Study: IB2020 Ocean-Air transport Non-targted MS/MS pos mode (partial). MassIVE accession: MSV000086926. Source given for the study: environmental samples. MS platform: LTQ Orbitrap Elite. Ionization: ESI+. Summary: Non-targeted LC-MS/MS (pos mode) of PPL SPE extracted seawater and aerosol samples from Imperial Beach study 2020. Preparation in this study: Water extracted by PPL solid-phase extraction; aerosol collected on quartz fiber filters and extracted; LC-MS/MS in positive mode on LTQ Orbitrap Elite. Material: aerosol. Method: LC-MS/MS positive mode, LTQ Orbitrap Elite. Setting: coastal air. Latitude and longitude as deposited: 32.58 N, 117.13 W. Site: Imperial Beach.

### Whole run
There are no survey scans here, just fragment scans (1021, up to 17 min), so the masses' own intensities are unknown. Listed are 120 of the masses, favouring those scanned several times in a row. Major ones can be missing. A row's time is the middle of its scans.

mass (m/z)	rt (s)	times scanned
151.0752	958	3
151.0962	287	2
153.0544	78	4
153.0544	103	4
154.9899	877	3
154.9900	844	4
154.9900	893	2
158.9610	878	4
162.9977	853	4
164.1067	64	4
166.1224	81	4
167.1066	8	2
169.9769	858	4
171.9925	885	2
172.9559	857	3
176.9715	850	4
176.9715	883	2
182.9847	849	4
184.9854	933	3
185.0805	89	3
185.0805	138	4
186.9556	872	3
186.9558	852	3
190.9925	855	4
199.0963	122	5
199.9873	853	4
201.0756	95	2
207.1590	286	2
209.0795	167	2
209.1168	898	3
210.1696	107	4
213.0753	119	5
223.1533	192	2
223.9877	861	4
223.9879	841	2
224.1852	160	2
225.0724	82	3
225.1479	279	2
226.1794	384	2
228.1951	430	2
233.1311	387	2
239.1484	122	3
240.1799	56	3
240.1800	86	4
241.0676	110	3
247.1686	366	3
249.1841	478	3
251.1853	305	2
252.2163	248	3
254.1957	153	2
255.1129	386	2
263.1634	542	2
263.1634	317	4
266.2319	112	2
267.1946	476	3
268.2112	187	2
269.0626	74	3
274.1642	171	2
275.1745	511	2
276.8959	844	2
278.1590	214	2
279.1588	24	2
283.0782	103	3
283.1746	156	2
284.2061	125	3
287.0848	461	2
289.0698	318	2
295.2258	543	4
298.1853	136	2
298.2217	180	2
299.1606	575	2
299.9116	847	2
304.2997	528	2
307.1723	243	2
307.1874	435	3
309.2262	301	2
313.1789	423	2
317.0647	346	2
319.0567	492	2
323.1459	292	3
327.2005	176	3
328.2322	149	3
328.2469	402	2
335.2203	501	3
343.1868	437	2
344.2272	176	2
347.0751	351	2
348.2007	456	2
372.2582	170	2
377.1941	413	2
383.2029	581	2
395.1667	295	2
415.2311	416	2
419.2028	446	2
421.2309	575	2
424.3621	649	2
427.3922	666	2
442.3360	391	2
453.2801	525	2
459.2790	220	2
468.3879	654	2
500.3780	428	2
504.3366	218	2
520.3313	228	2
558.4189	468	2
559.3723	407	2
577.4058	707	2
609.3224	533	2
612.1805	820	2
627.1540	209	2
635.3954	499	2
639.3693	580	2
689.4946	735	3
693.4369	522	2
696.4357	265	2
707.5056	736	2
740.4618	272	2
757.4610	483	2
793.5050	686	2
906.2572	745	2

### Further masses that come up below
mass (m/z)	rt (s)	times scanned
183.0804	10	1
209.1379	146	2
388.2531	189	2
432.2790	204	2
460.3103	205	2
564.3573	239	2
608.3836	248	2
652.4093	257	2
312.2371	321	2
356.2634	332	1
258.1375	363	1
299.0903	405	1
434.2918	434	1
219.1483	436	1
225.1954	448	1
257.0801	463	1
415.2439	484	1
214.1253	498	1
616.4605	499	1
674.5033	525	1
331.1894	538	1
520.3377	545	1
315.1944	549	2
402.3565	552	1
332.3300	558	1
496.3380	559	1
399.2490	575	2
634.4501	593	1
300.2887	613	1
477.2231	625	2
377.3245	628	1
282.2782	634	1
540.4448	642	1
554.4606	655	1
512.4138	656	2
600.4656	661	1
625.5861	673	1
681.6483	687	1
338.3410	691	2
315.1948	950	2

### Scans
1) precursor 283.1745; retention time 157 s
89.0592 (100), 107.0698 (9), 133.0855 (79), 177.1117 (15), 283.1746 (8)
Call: Hexaethylene glycol, C12H26O7, [M+H]+, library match (level 2). SMILES OCCOCCOCCOCCOCCOCCO.
Assigned peaks: m/z 89.0592 C4H9O2+ (*CCOCCO); m/z 133.0855 C6H13O3+ (*CCOCCOCCO); m/z 177.1117 C8H17O4+ (*CCOCCOCCOCCO); m/z 283.1746 C12H27O7+ (precursor)

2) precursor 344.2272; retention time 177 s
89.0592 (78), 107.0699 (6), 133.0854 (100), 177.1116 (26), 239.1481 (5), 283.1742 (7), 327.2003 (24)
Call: heptaethylene glycol, OCCOCCOCCOCCOCCOCCOCCO; C14H30O8, [M+NH4]+. No standard was run. Confidence 0.96. Likely class: Organooxygen compounds.
Possible structures for C14H30O8 [M+NH4]+ (probability): heptaethylene glycol, OCCOCCOCCOCCOCCOCCOCCO, p=0.96; other, p=0.04
Assigned peaks: m/z 89.0592 C4H9O2+ (*CCOCCO); m/z 107.0699 C4H11O3+ (*OCCOCCO); m/z 133.0854 C6H13O3+ (*CCOCCOCCO); m/z 177.1116 C8H17O4+ (*CCOCCOCCOCCO); m/z 239.1481 C10H23O6+ (*OCCOCCOCCOCCOCCO); m/z 283.1742 C12H27O7+ (*OCCOCCOCCOCCOCCOCCO); m/z 327.2003 C14H31O8+ (NH3 lost)

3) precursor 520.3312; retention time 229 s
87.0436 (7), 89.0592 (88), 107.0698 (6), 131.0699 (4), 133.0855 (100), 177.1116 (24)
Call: Neutral formula C22H46O12 ([M+NH4]+); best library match undecaethylene glycol, SMILES OCCOCCOCCOCCOCCOCCOCCOCCOCCOCCOCCO.
Assigned peaks: m/z 87.0436 C4H7O2+; m/z 89.0592 C4H9O2+ (*CCOCCO); m/z 131.0699 C6H11O3+; m/z 133.0855 C6H13O3+ (*CCOCCOCCO); m/z 177.1116 C8H17O4+ (*CCOCCOCCOCCO)

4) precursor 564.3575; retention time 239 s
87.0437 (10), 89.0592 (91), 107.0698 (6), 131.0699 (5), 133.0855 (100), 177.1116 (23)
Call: [M+NH4]+ of C24H50O13. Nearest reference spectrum dodecaethylene glycol, OCCOCCOCCOCCOCCOCCOCCOCCOCCOCCOCCOCCO; the fit is partial, so an isomer is as likely.
Assigned peaks: m/z 87.0437 C4H7O2+; m/z 89.0592 C4H9O2+; m/z 131.0699 C6H11O3+; m/z 133.0855 C6H13O3+; m/z 177.1116 C8H17O4+

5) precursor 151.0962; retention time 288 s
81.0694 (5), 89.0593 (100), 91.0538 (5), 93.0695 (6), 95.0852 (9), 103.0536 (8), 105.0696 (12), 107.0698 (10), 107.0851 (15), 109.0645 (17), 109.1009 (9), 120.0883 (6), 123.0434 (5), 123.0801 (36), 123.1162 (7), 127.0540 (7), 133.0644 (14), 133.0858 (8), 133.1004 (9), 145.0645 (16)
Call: Tentatively Triethylene glycol, OCCOCCOCCO or a related isomer (C6H14O4, [M+H]+). Confidence 0.51.
Possible structures for C6H14O4 [M+H]+ (probability): Triethylene glycol, OCCOCCOCCO, p=0.48; other, p=0.52
Assigned peaks: m/z 89.0593 C4H9O2+ (C2H6O2 lost); m/z 107.0698 C4H11O3+ (C2H4O lost); m/z 133.0858 C6H13O3+ (H2O lost)

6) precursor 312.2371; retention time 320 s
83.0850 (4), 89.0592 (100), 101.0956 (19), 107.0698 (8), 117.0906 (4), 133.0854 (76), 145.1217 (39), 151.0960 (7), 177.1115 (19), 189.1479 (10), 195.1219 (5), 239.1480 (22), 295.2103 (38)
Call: [M+NH4]+ of C14H30O6, probably 2-[2-[2-[2-(2-butoxyethoxy)ethoxy]ethoxy]ethoxy]ethanol, CCCCOCCOCCOCCOCCOCCO. Confidence 0.73. Likely class: Organooxygen compounds.
Possible structures for C14H30O6 [M+NH4]+ (probability): 2-[2-[2-[2-(2-butoxyethoxy)ethoxy]ethoxy]ethoxy]ethanol, CCCCOCCOCCOCCOCCOCCO, p=0.73; other, p=0.27
Assigned peaks: m/z 83.0850 C6H11+; m/z 89.0592 C4H9O2+ (*CCOCCO); m/z 101.0956 C6H13O+ (*CCOCCCC); m/z 107.0698 C4H11O3+ (*OCCOCCO); m/z 117.0906 C6H13O2+ (*OCCOCCCC); m/z 133.0854 C6H13O3+ (*CCOCCOCCO); m/z 145.1217 C8H17O2+ (*CCOCCOCCCC); m/z 151.0960 C6H15O4+ (*OCCOCCOCCO); m/z 195.1219 C8H19O5+ (*OCCOCCOCCOCCO); m/z 239.1480 C10H23O6+ (*OCCOCCOCCOCCOCCO); m/z 295.2103 C14H31O6+ (NH3 lost)

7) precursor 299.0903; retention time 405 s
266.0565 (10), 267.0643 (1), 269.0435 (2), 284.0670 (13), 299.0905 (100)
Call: [M+H]+ of C17H14O5; probably 5-hydroxy-6,7-dimethoxyflavone, COc1cc2oc(-c3ccccc3)cc(=O)c2c(O)c1OC or a near isomer. Confidence 0.72.
Possible structures for C17H14O5 [M+H]+ (probability): 5-hydroxy-6,7-dimethoxyflavone, COc1cc2oc(-c3ccccc3)cc(=O)c2c(O)c1OC, p=0.27; other, p=0.73
Assigned peaks: m/z 266.0565 C16H10O4+•; m/z 267.0643 C16H11O4+ (CH4O lost); m/z 269.0435 C15H9O5+ (C2H6 lost); m/z 284.0670 C16H12O5+•; m/z 299.0905 C17H15O5+ (precursor)

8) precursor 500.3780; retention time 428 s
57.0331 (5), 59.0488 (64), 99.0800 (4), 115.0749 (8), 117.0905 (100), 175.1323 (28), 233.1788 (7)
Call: [M+NH4]+ of C24H50O9, probably PPG (8), CC(O)COC(C)COC(C)COC(C)COC(C)COC(C)COC(C)COC(C)CO. Confidence 0.72. Likely class: Organooxygen compounds.
Possible structures for C24H50O9 [M+NH4]+ (probability): PPG (8), CC(O)COC(C)COC(C)COC(C)COC(C)COC(C)COC(C)COC(C)CO, p=0.72; CC(O)COC(C)COC(C)COC(C)COCC(C)OCC(C)OCC(C)OCC(C)O, p=0.06; other, p=0.22
Assigned peaks: m/z 57.0331 C3H5O+; m/z 59.0488 C3H7O+; m/z 99.0800 C6H11O+; m/z 115.0749 C6H11O2+; m/z 117.0905 C6H13O2+; m/z 175.1323 C9H19O3+

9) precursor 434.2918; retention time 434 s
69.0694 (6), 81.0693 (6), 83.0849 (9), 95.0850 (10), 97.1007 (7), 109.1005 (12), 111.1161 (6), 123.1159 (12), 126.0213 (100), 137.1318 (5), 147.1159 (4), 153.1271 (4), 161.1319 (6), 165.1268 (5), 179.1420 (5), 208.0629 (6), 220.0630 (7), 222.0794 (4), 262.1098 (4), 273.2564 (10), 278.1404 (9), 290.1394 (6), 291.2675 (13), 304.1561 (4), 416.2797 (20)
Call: Tentatively the lipid FA 20:1;O amide of taurine (C22H43NO5S, [M+H]+). Confidence 0.67.
Assigned peaks: m/z 69.0694 C5H9+; m/z 81.0693 C6H9+; m/z 83.0849 C6H11+; m/z 95.0850 C7H11+; m/z 97.1007 C7H13+; m/z 109.1005 C8H13+; m/z 111.1161 C8H15+; m/z 123.1159 C9H15+; m/z 126.0213 C2H8NO3S+; m/z 137.1318 C10H17+; m/z 147.1159 C11H15+; m/z 153.1271 C10H17O+; m/z 161.1319 C12H17+; m/z 165.1268 C11H17O+; m/z 179.1420 C12H19O+; m/z 208.0629 C7H14NO4S+; m/z 220.0630 C8H14NO4S+; m/z 222.0794 C8H16NO4S+; m/z 262.1098 C11H20NO4S+ (C11H24O lost); m/z 273.2564 C20H33+; m/z 278.1404 C12H24NO4S+ (C10H20O lost); m/z 291.2675 C20H35O+; m/z 304.1561 C14H26NO4S+ (C8H18O lost)

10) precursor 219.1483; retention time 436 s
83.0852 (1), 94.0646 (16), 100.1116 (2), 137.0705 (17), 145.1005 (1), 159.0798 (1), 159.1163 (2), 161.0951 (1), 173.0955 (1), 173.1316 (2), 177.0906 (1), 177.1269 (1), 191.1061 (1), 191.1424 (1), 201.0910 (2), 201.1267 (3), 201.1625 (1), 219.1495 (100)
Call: [M+H]+ of C13H18N2O, probably 1-cyclohexyl-3-phenylurea, O=C(Nc1ccccc1)NC1CCCCC1. Confidence 0.76. Likely class: Benzene and substituted derivatives.
Possible structures for C13H18N2O [M+H]+ (probability): 1-cyclohexyl-3-phenylurea, O=C(Nc1ccccc1)NC1CCCCC1, p=0.76; other, p=0.24
Assigned peaks: m/z 83.0852 C6H11+ (C7H8N2O lost); m/z 94.0646 C6H8N+ (C7H11NO lost); m/z 100.1116 C6H14N+ (C7H5NO lost); m/z 137.0705 C7H9N2O+ (C6H10 lost); m/z 145.1005 C11H13+ (C2H6N2O lost); m/z 159.0798 C11H11O+ (C2H8N2 lost); m/z 159.1163 C12H15+ (CH4N2O lost); m/z 161.0951 C11H13O+ (C2H6N2 lost); m/z 173.0955 C12H13O+ (CH6N2 lost); m/z 177.1269 C12H17O+ (CH2N2 lost); m/z 219.1495 C13H19N2O+ (precursor)

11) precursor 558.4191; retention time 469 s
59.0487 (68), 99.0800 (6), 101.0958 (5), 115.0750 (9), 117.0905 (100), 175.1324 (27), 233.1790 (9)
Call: PPG (9), CC(O)COC(C)COC(C)COC(C)COC(C)COC(C)COC(C)COC(C)COC(C)CO; C27H56O10, [M+NH4]+. No standard was run. Confidence 0.94.
Possible structures for C27H56O10 [M+NH4]+ (probability): PPG (9), CC(O)COC(C)COC(C)COC(C)COC(C)COC(C)COC(C)COC(C)COC(C)CO, p=0.94; other, p=0.06
Assigned peaks: m/z 59.0487 C3H7O+; m/z 99.0800 C6H11O+; m/z 101.0958 C6H13O+; m/z 115.0750 C6H11O2+; m/z 117.0905 C6H13O2+; m/z 175.1324 C9H19O3+

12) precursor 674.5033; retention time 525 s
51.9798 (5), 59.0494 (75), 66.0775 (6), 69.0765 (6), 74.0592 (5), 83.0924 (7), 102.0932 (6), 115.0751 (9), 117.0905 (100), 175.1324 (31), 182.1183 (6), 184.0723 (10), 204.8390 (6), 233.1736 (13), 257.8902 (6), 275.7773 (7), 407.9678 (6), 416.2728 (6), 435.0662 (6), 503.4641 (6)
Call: [M+NH4]+ of C33H68O12, probably PPG (11), CC(O)COC(C)COC(C)COC(C)COC(C)COC(C)COC(C)COC(C)COC(C)COC(C)COC(C)CO. Confidence 0.89. Likely class: Organooxygen compounds.
Possible structures for C33H68O12 [M+NH4]+ (probability): PPG (11), CC(O)COC(C)COC(C)COC(C)COC(C)COC(C)COC(C)COC(C)COC(C)COC(C)COC(C)CO, p=0.89; other, p=0.11
Assigned peaks: m/z 59.0494 C3H7O+; m/z 115.0751 C6H11O2+; m/z 117.0905 C6H13O2+; m/z 175.1324 C9H19O3+; m/z 233.1736 C12H25O4+; m/z 503.4641 C30H63O5+ (C3H9NO7 lost)

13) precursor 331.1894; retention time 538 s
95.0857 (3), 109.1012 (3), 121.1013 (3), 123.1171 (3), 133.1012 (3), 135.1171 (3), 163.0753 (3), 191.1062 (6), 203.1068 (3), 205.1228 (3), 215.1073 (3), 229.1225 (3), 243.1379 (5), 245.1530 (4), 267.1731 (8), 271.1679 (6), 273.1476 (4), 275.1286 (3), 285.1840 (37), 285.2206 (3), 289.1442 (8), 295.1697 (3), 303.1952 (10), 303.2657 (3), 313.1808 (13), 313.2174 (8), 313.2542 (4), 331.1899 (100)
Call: Tentatively Carnosol, CC(C)c1cc2c(c(O)c1O)C13CCCC(C)(C)C1CC2OC3=O (C20H26O4, [M+H]+). Confidence 0.56. Likely class: Prenol lipids.
Possible structures for C20H26O4 [M+H]+ (probability): Carnosol, CC(C)c1cc2c(c(O)c1O)C13CCCC(C)(C)C1CC2OC3=O, p=0.56; other, p=0.44
Assigned peaks: m/z 95.0857 C7H11+; m/z 109.1012 C8H13+; m/z 121.1013 C9H13+; m/z 123.1171 C9H15+; m/z 133.1012 C10H13+ (C10H14O4 lost); m/z 135.1171 C10H15+ (C10H12O4 lost); m/z 163.0753 C10H11O2+ (C10H16O2 lost); m/z 191.1062 C12H15O2+ (C8H12O2 lost); m/z 203.1068 C13H15O2+ (C7H12O2 lost); m/z 243.1379 C16H19O2+ (C4H8O2 lost); m/z 245.1530 C16H21O2+ (C4H6O2 lost); m/z 267.1731 C19H23O+ (CH2O2 + H2O lost); m/z 271.1679 C18H23O2+ (C2H4O2 lost); m/z 273.1476 C17H21O3+ (C3H6O lost); m/z 285.1840 C19H25O2+ (CH2O2 lost); m/z 303.1952 C19H27O3+ (CO lost); m/z 331.1899 C20H27O4+ (precursor)

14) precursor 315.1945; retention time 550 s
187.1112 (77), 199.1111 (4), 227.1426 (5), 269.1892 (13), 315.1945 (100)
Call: Putatively 1,4a-dimethyl-9-oxo-7-propan-2-yl-3,4,10,10a-tetrahydro-2H-phenanthrene-1-carboxylic acid (C20H26O3, [M+H]+): C1CCC2(C)c3ccc(C(C)C)cc3C(=O)CC2C1(C)C(=O)O.
Assigned peaks: m/z 187.1112 C13H15O+ (C7H12O2 lost); m/z 199.1111 C14H15O+ (C6H12O2 lost); m/z 227.1426 C16H19O+ (C4H8O2 lost); m/z 269.1892 C19H25O+ (CH2O2 lost); m/z 315.1945 C20H27O3+ (precursor)

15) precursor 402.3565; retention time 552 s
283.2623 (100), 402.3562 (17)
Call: Tentatively 2-hexadecanoyloxyethyl-bis(2-hydroxyethyl)-methylazanium, CCCCCCCCCCCCCCCC(=O)OCC[N+](C)(CCO)CCO or a related isomer (C23H48NO4, [M]+). A better scan would help confirm this. Confidence 0.64.
Assigned peaks: m/z 283.2623 C18H35O2+ (C5H13NO2 lost); m/z 402.3562 C23H48NO4+ (precursor)

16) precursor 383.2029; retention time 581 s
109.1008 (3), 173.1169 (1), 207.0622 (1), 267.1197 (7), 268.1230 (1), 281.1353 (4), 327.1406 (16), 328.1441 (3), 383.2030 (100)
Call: [M+Na]+ of C18H32O7, probably Tributyl citrate, CCCCOC(=O)CC(O)(CC(=O)OCCCC)C(=O)OCCCC. Confidence 0.86. Likely class: Carboxylic acids and derivatives.
Possible structures for C18H32O7 [M+Na]+ (probability): Tributyl citrate, CCCCOC(=O)CC(O)(CC(=O)OCCCC)C(=O)OCCCC, p=0.86; tris(2-methylpropyl) 2-hydroxypropane-1,2,3-tricarboxylate, CC(C)COC(=O)CC(O)(CC(=O)OCC(C)C)C(=O)OCC(C)C, p=0.06; other, p=0.08
Assigned peaks: m/z 109.1008 C8H13+; m/z 173.1169 C9H17O3+; m/z 207.0622 C9H12NaO4+ (C9H20O3 lost); m/z 267.1197 C12H20NaO5+ (C6H12O2 lost); m/z 281.1353 C13H22NaO5+ (C5H10O2 lost); m/z 327.1406 C14H24NaO7+ (C4H8 lost); m/z 383.2030 C18H32NaO7+ (precursor)

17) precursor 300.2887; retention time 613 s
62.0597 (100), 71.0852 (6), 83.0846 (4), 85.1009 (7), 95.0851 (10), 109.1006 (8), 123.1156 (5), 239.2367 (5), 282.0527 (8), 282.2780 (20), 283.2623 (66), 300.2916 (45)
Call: Neutral formula C18H37NO2 ([M+H]+); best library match Palmitoylethanolamide, SMILES CCCCCCCCCCCCCCCC(=O)NCCO. In shorthand, NAE 16:0. Branching and double-bond position are not determined by this spectrum. Class: Organic acids and derivatives > Carboximidic acids and derivatives.
Assigned peaks: m/z 62.0597 C2H8NO+; m/z 71.0852 C5H11+; m/z 83.0846 C6H11+; m/z 85.1009 C6H13+; m/z 95.0851 C7H11+; m/z 109.1006 C8H13+; m/z 123.1156 C9H15+; m/z 282.2780 C18H36NO+ (H2O lost); m/z 283.2623 C18H35O2+ (NH3 lost); m/z 300.2916 C18H38NO2+ (precursor)

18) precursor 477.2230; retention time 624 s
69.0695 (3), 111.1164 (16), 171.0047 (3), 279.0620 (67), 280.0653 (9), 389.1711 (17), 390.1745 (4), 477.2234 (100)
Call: Tentatively CC(C)C(=O)OCC(C)(C)C(OC(=O)c1ccccc1C(=O)OCc1ccccc1)C(C)C or a related isomer (C27H34O6, [M+Na]+). Confidence 0.56. Likely class: Benzene and substituted derivatives.
Assigned peaks: m/z 69.0695 C5H9+; m/z 111.1164 C8H15+; m/z 279.0620 C15H12NaO4+ (C12H22O2 lost); m/z 389.1711 C23H26NaO4+ (C4H8O2 lost); m/z 477.2234 C27H34NaO6+ (precursor)

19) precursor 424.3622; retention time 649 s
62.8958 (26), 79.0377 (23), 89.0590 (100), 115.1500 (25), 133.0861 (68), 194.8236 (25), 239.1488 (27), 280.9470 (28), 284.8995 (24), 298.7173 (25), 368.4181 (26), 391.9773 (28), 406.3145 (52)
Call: [M+NH4]+ of C22H46O6; probably Laureth-5, CCCCCCCCCCCCOCCOCCOCCOCCOCCO or a near isomer.

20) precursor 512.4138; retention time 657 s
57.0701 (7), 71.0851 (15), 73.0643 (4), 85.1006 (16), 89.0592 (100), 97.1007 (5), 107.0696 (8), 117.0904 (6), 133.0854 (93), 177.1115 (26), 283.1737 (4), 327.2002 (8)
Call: Tentatively Dodecylheptaglycol, CCCCCCCCCCCCOCCOCCOCCOCCOCCOCCOCCO or a related isomer (C26H54O8, [M+NH4]+). Confidence 0.69. Likely class: Organooxygen compounds.
Assigned peaks: m/z 57.0701 C4H9+; m/z 71.0851 C5H11+; m/z 73.0643 C4H9O+; m/z 85.1006 C6H13+; m/z 89.0592 C4H9O2+; m/z 97.1007 C7H13+; m/z 107.0696 C4H11O3+; m/z 117.0904 C6H13O2+; m/z 133.0854 C6H13O3+; m/z 177.1115 C8H17O4+; m/z 283.1737 C12H27O7+; m/z 327.2002 C14H31O8+ (C12H27N lost)

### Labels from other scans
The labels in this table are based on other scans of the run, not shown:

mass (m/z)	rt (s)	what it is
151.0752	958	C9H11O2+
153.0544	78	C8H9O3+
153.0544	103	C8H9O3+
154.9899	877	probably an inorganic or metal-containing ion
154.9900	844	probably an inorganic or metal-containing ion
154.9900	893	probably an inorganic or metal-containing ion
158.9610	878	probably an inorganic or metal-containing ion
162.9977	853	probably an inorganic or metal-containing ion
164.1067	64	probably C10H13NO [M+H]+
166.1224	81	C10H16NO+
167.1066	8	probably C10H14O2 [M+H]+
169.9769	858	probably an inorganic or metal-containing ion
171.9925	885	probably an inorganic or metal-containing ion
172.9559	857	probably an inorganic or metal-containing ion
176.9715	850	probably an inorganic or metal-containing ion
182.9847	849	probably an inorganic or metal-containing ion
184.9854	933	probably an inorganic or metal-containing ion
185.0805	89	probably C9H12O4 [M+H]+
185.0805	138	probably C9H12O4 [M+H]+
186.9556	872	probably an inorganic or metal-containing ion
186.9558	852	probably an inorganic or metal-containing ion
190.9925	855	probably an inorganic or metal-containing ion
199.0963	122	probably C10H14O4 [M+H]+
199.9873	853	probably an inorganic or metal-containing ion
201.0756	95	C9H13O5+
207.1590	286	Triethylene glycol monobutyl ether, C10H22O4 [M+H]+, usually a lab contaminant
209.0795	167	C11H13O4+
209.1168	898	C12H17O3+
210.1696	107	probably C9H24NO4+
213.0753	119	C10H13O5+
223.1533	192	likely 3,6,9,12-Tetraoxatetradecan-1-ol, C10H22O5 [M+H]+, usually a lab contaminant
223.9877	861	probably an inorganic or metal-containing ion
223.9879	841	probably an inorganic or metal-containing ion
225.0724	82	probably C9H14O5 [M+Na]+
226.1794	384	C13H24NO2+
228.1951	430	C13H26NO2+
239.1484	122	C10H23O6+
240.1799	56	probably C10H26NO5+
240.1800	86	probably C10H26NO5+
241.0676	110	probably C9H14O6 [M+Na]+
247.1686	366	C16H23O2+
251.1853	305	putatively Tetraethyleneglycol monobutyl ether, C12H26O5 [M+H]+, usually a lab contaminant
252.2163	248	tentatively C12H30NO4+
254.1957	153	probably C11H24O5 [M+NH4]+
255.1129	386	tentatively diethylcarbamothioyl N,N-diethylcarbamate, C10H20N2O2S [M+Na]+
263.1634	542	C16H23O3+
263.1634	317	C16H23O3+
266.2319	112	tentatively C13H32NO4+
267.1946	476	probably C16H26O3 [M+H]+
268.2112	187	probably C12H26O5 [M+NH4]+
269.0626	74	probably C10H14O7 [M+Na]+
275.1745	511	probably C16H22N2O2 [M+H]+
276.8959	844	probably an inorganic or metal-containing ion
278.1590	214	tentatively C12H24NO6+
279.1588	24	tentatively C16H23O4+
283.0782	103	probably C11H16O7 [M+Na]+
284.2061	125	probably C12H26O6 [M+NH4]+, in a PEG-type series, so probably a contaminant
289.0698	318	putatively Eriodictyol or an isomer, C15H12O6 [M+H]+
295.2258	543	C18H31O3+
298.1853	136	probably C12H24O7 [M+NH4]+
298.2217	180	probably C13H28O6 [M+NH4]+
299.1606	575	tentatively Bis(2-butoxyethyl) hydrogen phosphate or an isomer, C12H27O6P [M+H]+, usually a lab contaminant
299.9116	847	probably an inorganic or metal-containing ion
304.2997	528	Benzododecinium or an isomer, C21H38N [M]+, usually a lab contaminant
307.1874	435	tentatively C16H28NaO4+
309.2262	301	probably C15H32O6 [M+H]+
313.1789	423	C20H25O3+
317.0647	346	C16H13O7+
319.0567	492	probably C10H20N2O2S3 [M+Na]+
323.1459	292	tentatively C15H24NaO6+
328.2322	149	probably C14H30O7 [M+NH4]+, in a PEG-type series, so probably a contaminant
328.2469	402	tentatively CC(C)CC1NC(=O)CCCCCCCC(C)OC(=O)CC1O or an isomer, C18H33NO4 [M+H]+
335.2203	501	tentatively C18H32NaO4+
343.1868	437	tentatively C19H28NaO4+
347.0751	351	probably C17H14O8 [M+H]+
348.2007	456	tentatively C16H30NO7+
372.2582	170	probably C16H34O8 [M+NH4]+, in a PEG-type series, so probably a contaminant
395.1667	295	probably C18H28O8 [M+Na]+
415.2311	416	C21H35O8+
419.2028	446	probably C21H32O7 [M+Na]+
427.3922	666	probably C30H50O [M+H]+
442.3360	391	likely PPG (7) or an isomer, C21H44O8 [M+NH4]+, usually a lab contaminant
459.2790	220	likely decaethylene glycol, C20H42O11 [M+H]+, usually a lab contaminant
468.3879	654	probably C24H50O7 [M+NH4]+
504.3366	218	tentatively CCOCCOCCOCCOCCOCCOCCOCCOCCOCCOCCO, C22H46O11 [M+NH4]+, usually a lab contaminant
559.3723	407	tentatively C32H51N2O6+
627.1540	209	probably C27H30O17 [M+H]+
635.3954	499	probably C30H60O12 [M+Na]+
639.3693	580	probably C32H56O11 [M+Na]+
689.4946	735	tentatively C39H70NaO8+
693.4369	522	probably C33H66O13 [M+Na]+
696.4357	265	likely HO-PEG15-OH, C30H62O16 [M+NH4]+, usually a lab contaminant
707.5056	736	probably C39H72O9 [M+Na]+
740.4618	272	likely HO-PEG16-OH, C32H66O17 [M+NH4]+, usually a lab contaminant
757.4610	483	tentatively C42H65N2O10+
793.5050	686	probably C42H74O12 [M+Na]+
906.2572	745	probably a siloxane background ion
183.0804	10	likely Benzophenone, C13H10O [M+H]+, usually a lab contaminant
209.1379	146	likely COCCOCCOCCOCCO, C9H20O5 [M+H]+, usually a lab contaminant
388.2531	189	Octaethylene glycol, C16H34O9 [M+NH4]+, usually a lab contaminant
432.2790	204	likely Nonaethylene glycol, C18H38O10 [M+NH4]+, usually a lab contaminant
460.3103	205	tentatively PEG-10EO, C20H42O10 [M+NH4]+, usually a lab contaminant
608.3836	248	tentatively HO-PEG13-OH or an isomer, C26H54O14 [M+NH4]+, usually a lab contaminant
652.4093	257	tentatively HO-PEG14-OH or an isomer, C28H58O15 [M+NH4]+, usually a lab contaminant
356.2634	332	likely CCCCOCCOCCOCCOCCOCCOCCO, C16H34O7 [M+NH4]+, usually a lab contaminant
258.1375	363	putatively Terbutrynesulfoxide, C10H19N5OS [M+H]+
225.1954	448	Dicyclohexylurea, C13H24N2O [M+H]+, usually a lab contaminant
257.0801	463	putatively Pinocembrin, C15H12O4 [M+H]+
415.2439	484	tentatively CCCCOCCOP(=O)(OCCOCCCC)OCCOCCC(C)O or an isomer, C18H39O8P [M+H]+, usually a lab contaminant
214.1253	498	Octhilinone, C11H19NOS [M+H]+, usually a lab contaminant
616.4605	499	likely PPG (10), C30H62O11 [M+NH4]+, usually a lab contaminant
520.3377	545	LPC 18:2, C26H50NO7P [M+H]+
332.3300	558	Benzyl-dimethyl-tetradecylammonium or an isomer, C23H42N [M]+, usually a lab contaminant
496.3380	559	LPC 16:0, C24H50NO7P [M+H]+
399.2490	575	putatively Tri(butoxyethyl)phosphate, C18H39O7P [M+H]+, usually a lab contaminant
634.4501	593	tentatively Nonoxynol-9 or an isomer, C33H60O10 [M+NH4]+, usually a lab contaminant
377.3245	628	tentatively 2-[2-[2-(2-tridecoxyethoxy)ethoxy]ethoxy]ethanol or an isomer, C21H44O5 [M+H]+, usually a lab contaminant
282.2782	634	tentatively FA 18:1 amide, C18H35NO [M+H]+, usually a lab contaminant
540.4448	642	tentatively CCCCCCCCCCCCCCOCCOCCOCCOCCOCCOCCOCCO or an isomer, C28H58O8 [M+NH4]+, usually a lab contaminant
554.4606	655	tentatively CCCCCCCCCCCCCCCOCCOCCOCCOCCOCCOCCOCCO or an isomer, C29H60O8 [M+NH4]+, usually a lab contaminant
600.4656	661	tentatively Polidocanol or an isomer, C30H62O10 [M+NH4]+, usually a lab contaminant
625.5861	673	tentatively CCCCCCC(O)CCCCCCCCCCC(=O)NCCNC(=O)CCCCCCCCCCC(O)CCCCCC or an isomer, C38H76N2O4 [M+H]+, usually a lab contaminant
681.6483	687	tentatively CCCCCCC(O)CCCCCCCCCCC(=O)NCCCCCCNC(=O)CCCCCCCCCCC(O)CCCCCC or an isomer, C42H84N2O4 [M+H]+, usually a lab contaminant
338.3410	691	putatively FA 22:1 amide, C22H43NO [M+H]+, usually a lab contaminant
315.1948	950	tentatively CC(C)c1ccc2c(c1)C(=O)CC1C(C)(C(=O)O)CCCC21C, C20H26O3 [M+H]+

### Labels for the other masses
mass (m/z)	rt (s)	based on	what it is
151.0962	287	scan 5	tentatively Triethylene glycol or an isomer, C6H14O4 [M+H]+, usually a lab contaminant
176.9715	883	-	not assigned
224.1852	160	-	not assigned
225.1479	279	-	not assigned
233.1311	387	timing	probably [M+H]+ of the molecule that gives 255.1129 (tentatively diethylcarbamothioyl N,N-diethylcarbamate)
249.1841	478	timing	probably [M+H-H2O]+ of the molecule that gives 267.1946 (C16H26O3)
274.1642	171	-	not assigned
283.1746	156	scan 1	putatively Hexaethylene glycol, C12H26O7 [M+H]+, usually a lab contaminant
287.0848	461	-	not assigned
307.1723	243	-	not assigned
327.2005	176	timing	probably [M+H]+ of the molecule that gives 344.2272 (heptaethylene glycol), usually a lab contaminant
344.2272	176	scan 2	heptaethylene glycol, C14H30O8 [M+NH4]+, usually a lab contaminant
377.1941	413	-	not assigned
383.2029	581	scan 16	likely Tributyl citrate, C18H32O7 [M+Na]+, usually a lab contaminant
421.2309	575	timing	probably [M+Na]+ of the molecule that gives 399.2490 (putatively Tri(butoxyethyl)phosphate), usually a lab contaminant
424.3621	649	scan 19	likely Laureth-5 or an isomer, C22H46O6 [M+NH4]+, usually a lab contaminant
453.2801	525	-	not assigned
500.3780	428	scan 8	likely PPG (8), C24H50O9 [M+NH4]+, usually a lab contaminant
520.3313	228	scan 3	putatively undecaethylene glycol, C22H46O12 [M+NH4]+, usually a lab contaminant
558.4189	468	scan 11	PPG (9), C27H56O10 [M+NH4]+, usually a lab contaminant
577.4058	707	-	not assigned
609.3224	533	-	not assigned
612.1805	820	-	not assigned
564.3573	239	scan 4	tentatively dodecaethylene glycol or an isomer, C24H50O13 [M+NH4]+, usually a lab contaminant
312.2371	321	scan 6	likely 2-[2-[2-[2-(2-butoxyethoxy)ethoxy]ethoxy]ethoxy]ethanol, C14H30O6 [M+NH4]+, usually a lab contaminant
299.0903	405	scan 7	likely 5-hydroxy-6,7-dimethoxyflavone or an isomer, C17H14O5 [M+H]+
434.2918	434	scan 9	tentatively FA 20:1;O amide of taurine, C22H43NO5S [M+H]+
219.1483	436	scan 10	likely 1-cyclohexyl-3-phenylurea, C13H18N2O [M+H]+
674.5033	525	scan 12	likely PPG (11), C33H68O12 [M+NH4]+, usually a lab contaminant
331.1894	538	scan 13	tentatively Carnosol, C20H26O4 [M+H]+
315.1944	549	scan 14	putatively 1,4a-dimethyl-9-oxo-7-propan-2-yl-3,4,10,10a-tetrahydro-2H-phenanthrene-1-carboxylic acid, C20H26O3 [M+H]+
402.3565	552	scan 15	tentatively 2-hexadecanoyloxyethyl-bis(2-hydroxyethyl)-methylazanium or an isomer, C23H48NO4 [M]+, usually a lab contaminant
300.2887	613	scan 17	putatively Palmitoylethanolamide or an isomer, C18H37NO2 [M+H]+
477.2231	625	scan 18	tentatively CC(C)C(=O)OCC(C)(C)C(OC(=O)c1ccccc1C(=O)OCc1ccccc1)C(C)C or an isomer, C27H34O6 [M+Na]+, usually a lab contaminant
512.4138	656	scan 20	tentatively Dodecylheptaglycol or an isomer, C26H54O8 [M+NH4]+, usually a lab contaminant

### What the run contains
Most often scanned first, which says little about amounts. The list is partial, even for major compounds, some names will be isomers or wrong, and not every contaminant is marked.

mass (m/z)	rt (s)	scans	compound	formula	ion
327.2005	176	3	heptaethylene glycol, usually a lab contaminant	C14H30O8	probably [M+H]+
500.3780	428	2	likely PPG (8), usually a lab contaminant	C24H50O9	[M+NH4]+
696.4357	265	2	likely HO-PEG15-OH, usually a lab contaminant	C30H62O16	[M+NH4]+
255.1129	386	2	tentatively diethylcarbamothioyl N,N-diethylcarbamate	C10H20N2O2S	[M+Na]+
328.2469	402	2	tentatively CC(C)CC1NC(=O)CCCCCCCC(C)OC(=O)CC1O or an isomer	C18H33NO4	[M+H]+
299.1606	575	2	tentatively Bis(2-butoxyethyl) hydrogen phosphate or an isomer, usually a lab contaminant	C12H27O6P	[M+H]+
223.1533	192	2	likely 3,6,9,12-Tetraoxatetradecan-1-ol, usually a lab contaminant	C10H22O5	[M+H]+
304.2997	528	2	Benzododecinium or an isomer, usually a lab contaminant	C21H38N	[M]+
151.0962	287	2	tentatively Triethylene glycol or an isomer, usually a lab contaminant	C6H14O4	[M+H]+
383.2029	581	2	likely Tributyl citrate, usually a lab contaminant	C18H32O7	[M+Na]+
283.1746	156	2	putatively Hexaethylene glycol, usually a lab contaminant	C12H26O7	[M+H]+
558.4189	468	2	PPG (9), usually a lab contaminant	C27H56O10	[M+NH4]+
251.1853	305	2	putatively Tetraethyleneglycol monobutyl ether, usually a lab contaminant	C12H26O5	[M+H]+
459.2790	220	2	likely decaethylene glycol, usually a lab contaminant	C20H42O11	[M+H]+
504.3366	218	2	tentatively CCOCCOCCOCCOCCOCCOCCOCCOCCOCCOCCO, usually a lab contaminant	C22H46O11	[M+NH4]+
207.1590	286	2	Triethylene glycol monobutyl ether, usually a lab contaminant	C10H22O4	[M+H]+
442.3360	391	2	likely PPG (7) or an isomer, usually a lab contaminant	C21H44O8	[M+NH4]+
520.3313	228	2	putatively undecaethylene glycol, usually a lab contaminant	C22H46O12	[M+NH4]+
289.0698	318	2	putatively Eriodictyol or an isomer	C15H12O6	[M+H]+
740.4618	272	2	likely HO-PEG16-OH, usually a lab contaminant	C32H66O17	[M+NH4]+
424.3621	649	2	likely Laureth-5 or an isomer, usually a lab contaminant	C22H46O6	[M+NH4]+
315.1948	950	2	tentatively CC(C)c1ccc2c(c1)C(=O)CC1C(C)(C(=O)O)CCCC21C	C20H26O3	[M+H]+
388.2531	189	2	Octaethylene glycol, usually a lab contaminant	C16H34O9	[M+NH4]+
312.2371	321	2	likely 2-[2-[2-[2-(2-butoxyethoxy)ethoxy]ethoxy]ethoxy]ethanol, usually a lab contaminant	C14H30O6	[M+NH4]+
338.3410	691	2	putatively FA 22:1 amide, usually a lab contaminant	C22H43NO	[M+H]+
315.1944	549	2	putatively 1,4a-dimethyl-9-oxo-7-propan-2-yl-3,4,10,10a-tetrahydro-2H-phenanthrene-1-carboxylic acid	C20H26O3	[M+H]+
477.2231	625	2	tentatively CC(C)C(=O)OCC(C)(C)C(OC(=O)c1ccccc1C(=O)OCc1ccccc1)C(C)C or an isomer, usually a lab contaminant	C27H34O6	[M+Na]+
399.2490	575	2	putatively Tri(butoxyethyl)phosphate, usually a lab contaminant	C18H39O7P	[M+H]+
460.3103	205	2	tentatively PEG-10EO, usually a lab contaminant	C20H42O10	[M+NH4]+
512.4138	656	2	tentatively Dodecylheptaglycol or an isomer, usually a lab contaminant	C26H54O8	[M+NH4]+
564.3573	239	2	tentatively dodecaethylene glycol or an isomer, usually a lab contaminant	C24H50O13	[M+NH4]+
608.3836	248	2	tentatively HO-PEG13-OH or an isomer, usually a lab contaminant	C26H54O14	[M+NH4]+
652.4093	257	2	tentatively HO-PEG14-OH or an isomer, usually a lab contaminant	C28H58O15	[M+NH4]+
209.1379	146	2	likely COCCOCCOCCOCCO, usually a lab contaminant	C9H20O5	[M+H]+
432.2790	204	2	likely Nonaethylene glycol, usually a lab contaminant	C18H38O10	[M+NH4]+
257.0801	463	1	putatively Pinocembrin	C15H12O4	[M+H]+
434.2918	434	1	tentatively FA 20:1;O amide of taurine	C22H43NO5S	[M+H]+
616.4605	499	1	likely PPG (10), usually a lab contaminant	C30H62O11	[M+NH4]+
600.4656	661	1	tentatively Polidocanol or an isomer, usually a lab contaminant	C30H62O10	[M+NH4]+
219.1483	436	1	likely 1-cyclohexyl-3-phenylurea	C13H18N2O	[M+H]+
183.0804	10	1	likely Benzophenone, usually a lab contaminant	C13H10O	[M+H]+
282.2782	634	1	tentatively FA 18:1 amide, usually a lab contaminant	C18H35NO	[M+H]+
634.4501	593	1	tentatively Nonoxynol-9 or an isomer, usually a lab contaminant	C33H60O10	[M+NH4]+
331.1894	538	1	tentatively Carnosol	C20H26O4	[M+H]+
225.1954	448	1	Dicyclohexylurea, usually a lab contaminant	C13H24N2O	[M+H]+
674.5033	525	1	likely PPG (11), usually a lab contaminant	C33H68O12	[M+NH4]+
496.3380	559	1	LPC 16:0	C24H50NO7P	[M+H]+
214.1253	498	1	Octhilinone, usually a lab contaminant	C11H19NOS	[M+H]+
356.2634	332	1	likely CCCCOCCOCCOCCOCCOCCOCCO, usually a lab contaminant	C16H34O7	[M+NH4]+
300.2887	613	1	putatively Palmitoylethanolamide or an isomer	C18H37NO2	[M+H]+
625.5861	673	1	tentatively CCCCCCC(O)CCCCCCCCCCC(=O)NCCNC(=O)CCCCCCCCCCC(O)CCCCCC or an isomer, usually a lab contaminant	C38H76N2O4	[M+H]+
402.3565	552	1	tentatively 2-hexadecanoyloxyethyl-bis(2-hydroxyethyl)-methylazanium or an isomer, usually a lab contaminant	C23H48NO4	[M]+
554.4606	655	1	tentatively CCCCCCCCCCCCCCCOCCOCCOCCOCCOCCOCCOCCO or an isomer, usually a lab contaminant	C29H60O8	[M+NH4]+
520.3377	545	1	LPC 18:2	C26H50NO7P	[M+H]+
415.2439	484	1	tentatively CCCCOCCOP(=O)(OCCOCCCC)OCCOCCC(C)O or an isomer, usually a lab contaminant	C18H39O8P	[M+H]+
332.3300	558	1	Benzyl-dimethyl-tetradecylammonium or an isomer, usually a lab contaminant	C23H42N	[M]+
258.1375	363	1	putatively Terbutrynesulfoxide	C10H19N5OS	[M+H]+
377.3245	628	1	tentatively 2-[2-[2-(2-tridecoxyethoxy)ethoxy]ethoxy]ethanol or an isomer, usually a lab contaminant	C21H44O5	[M+H]+
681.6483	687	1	tentatively CCCCCCC(O)CCCCCCCCCCC(=O)NCCCCCCNC(=O)CCCCCCCCCCC(O)CCCCCC or an isomer, usually a lab contaminant	C42H84N2O4	[M+H]+
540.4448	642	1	tentatively CCCCCCCCCCCCCCOCCOCCOCCOCCOCCOCCOCCO or an isomer, usually a lab contaminant	C28H58O8	[M+NH4]+
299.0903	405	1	likely 5-hydroxy-6,7-dimethoxyflavone or an isomer	C17H14O5	[M+H]+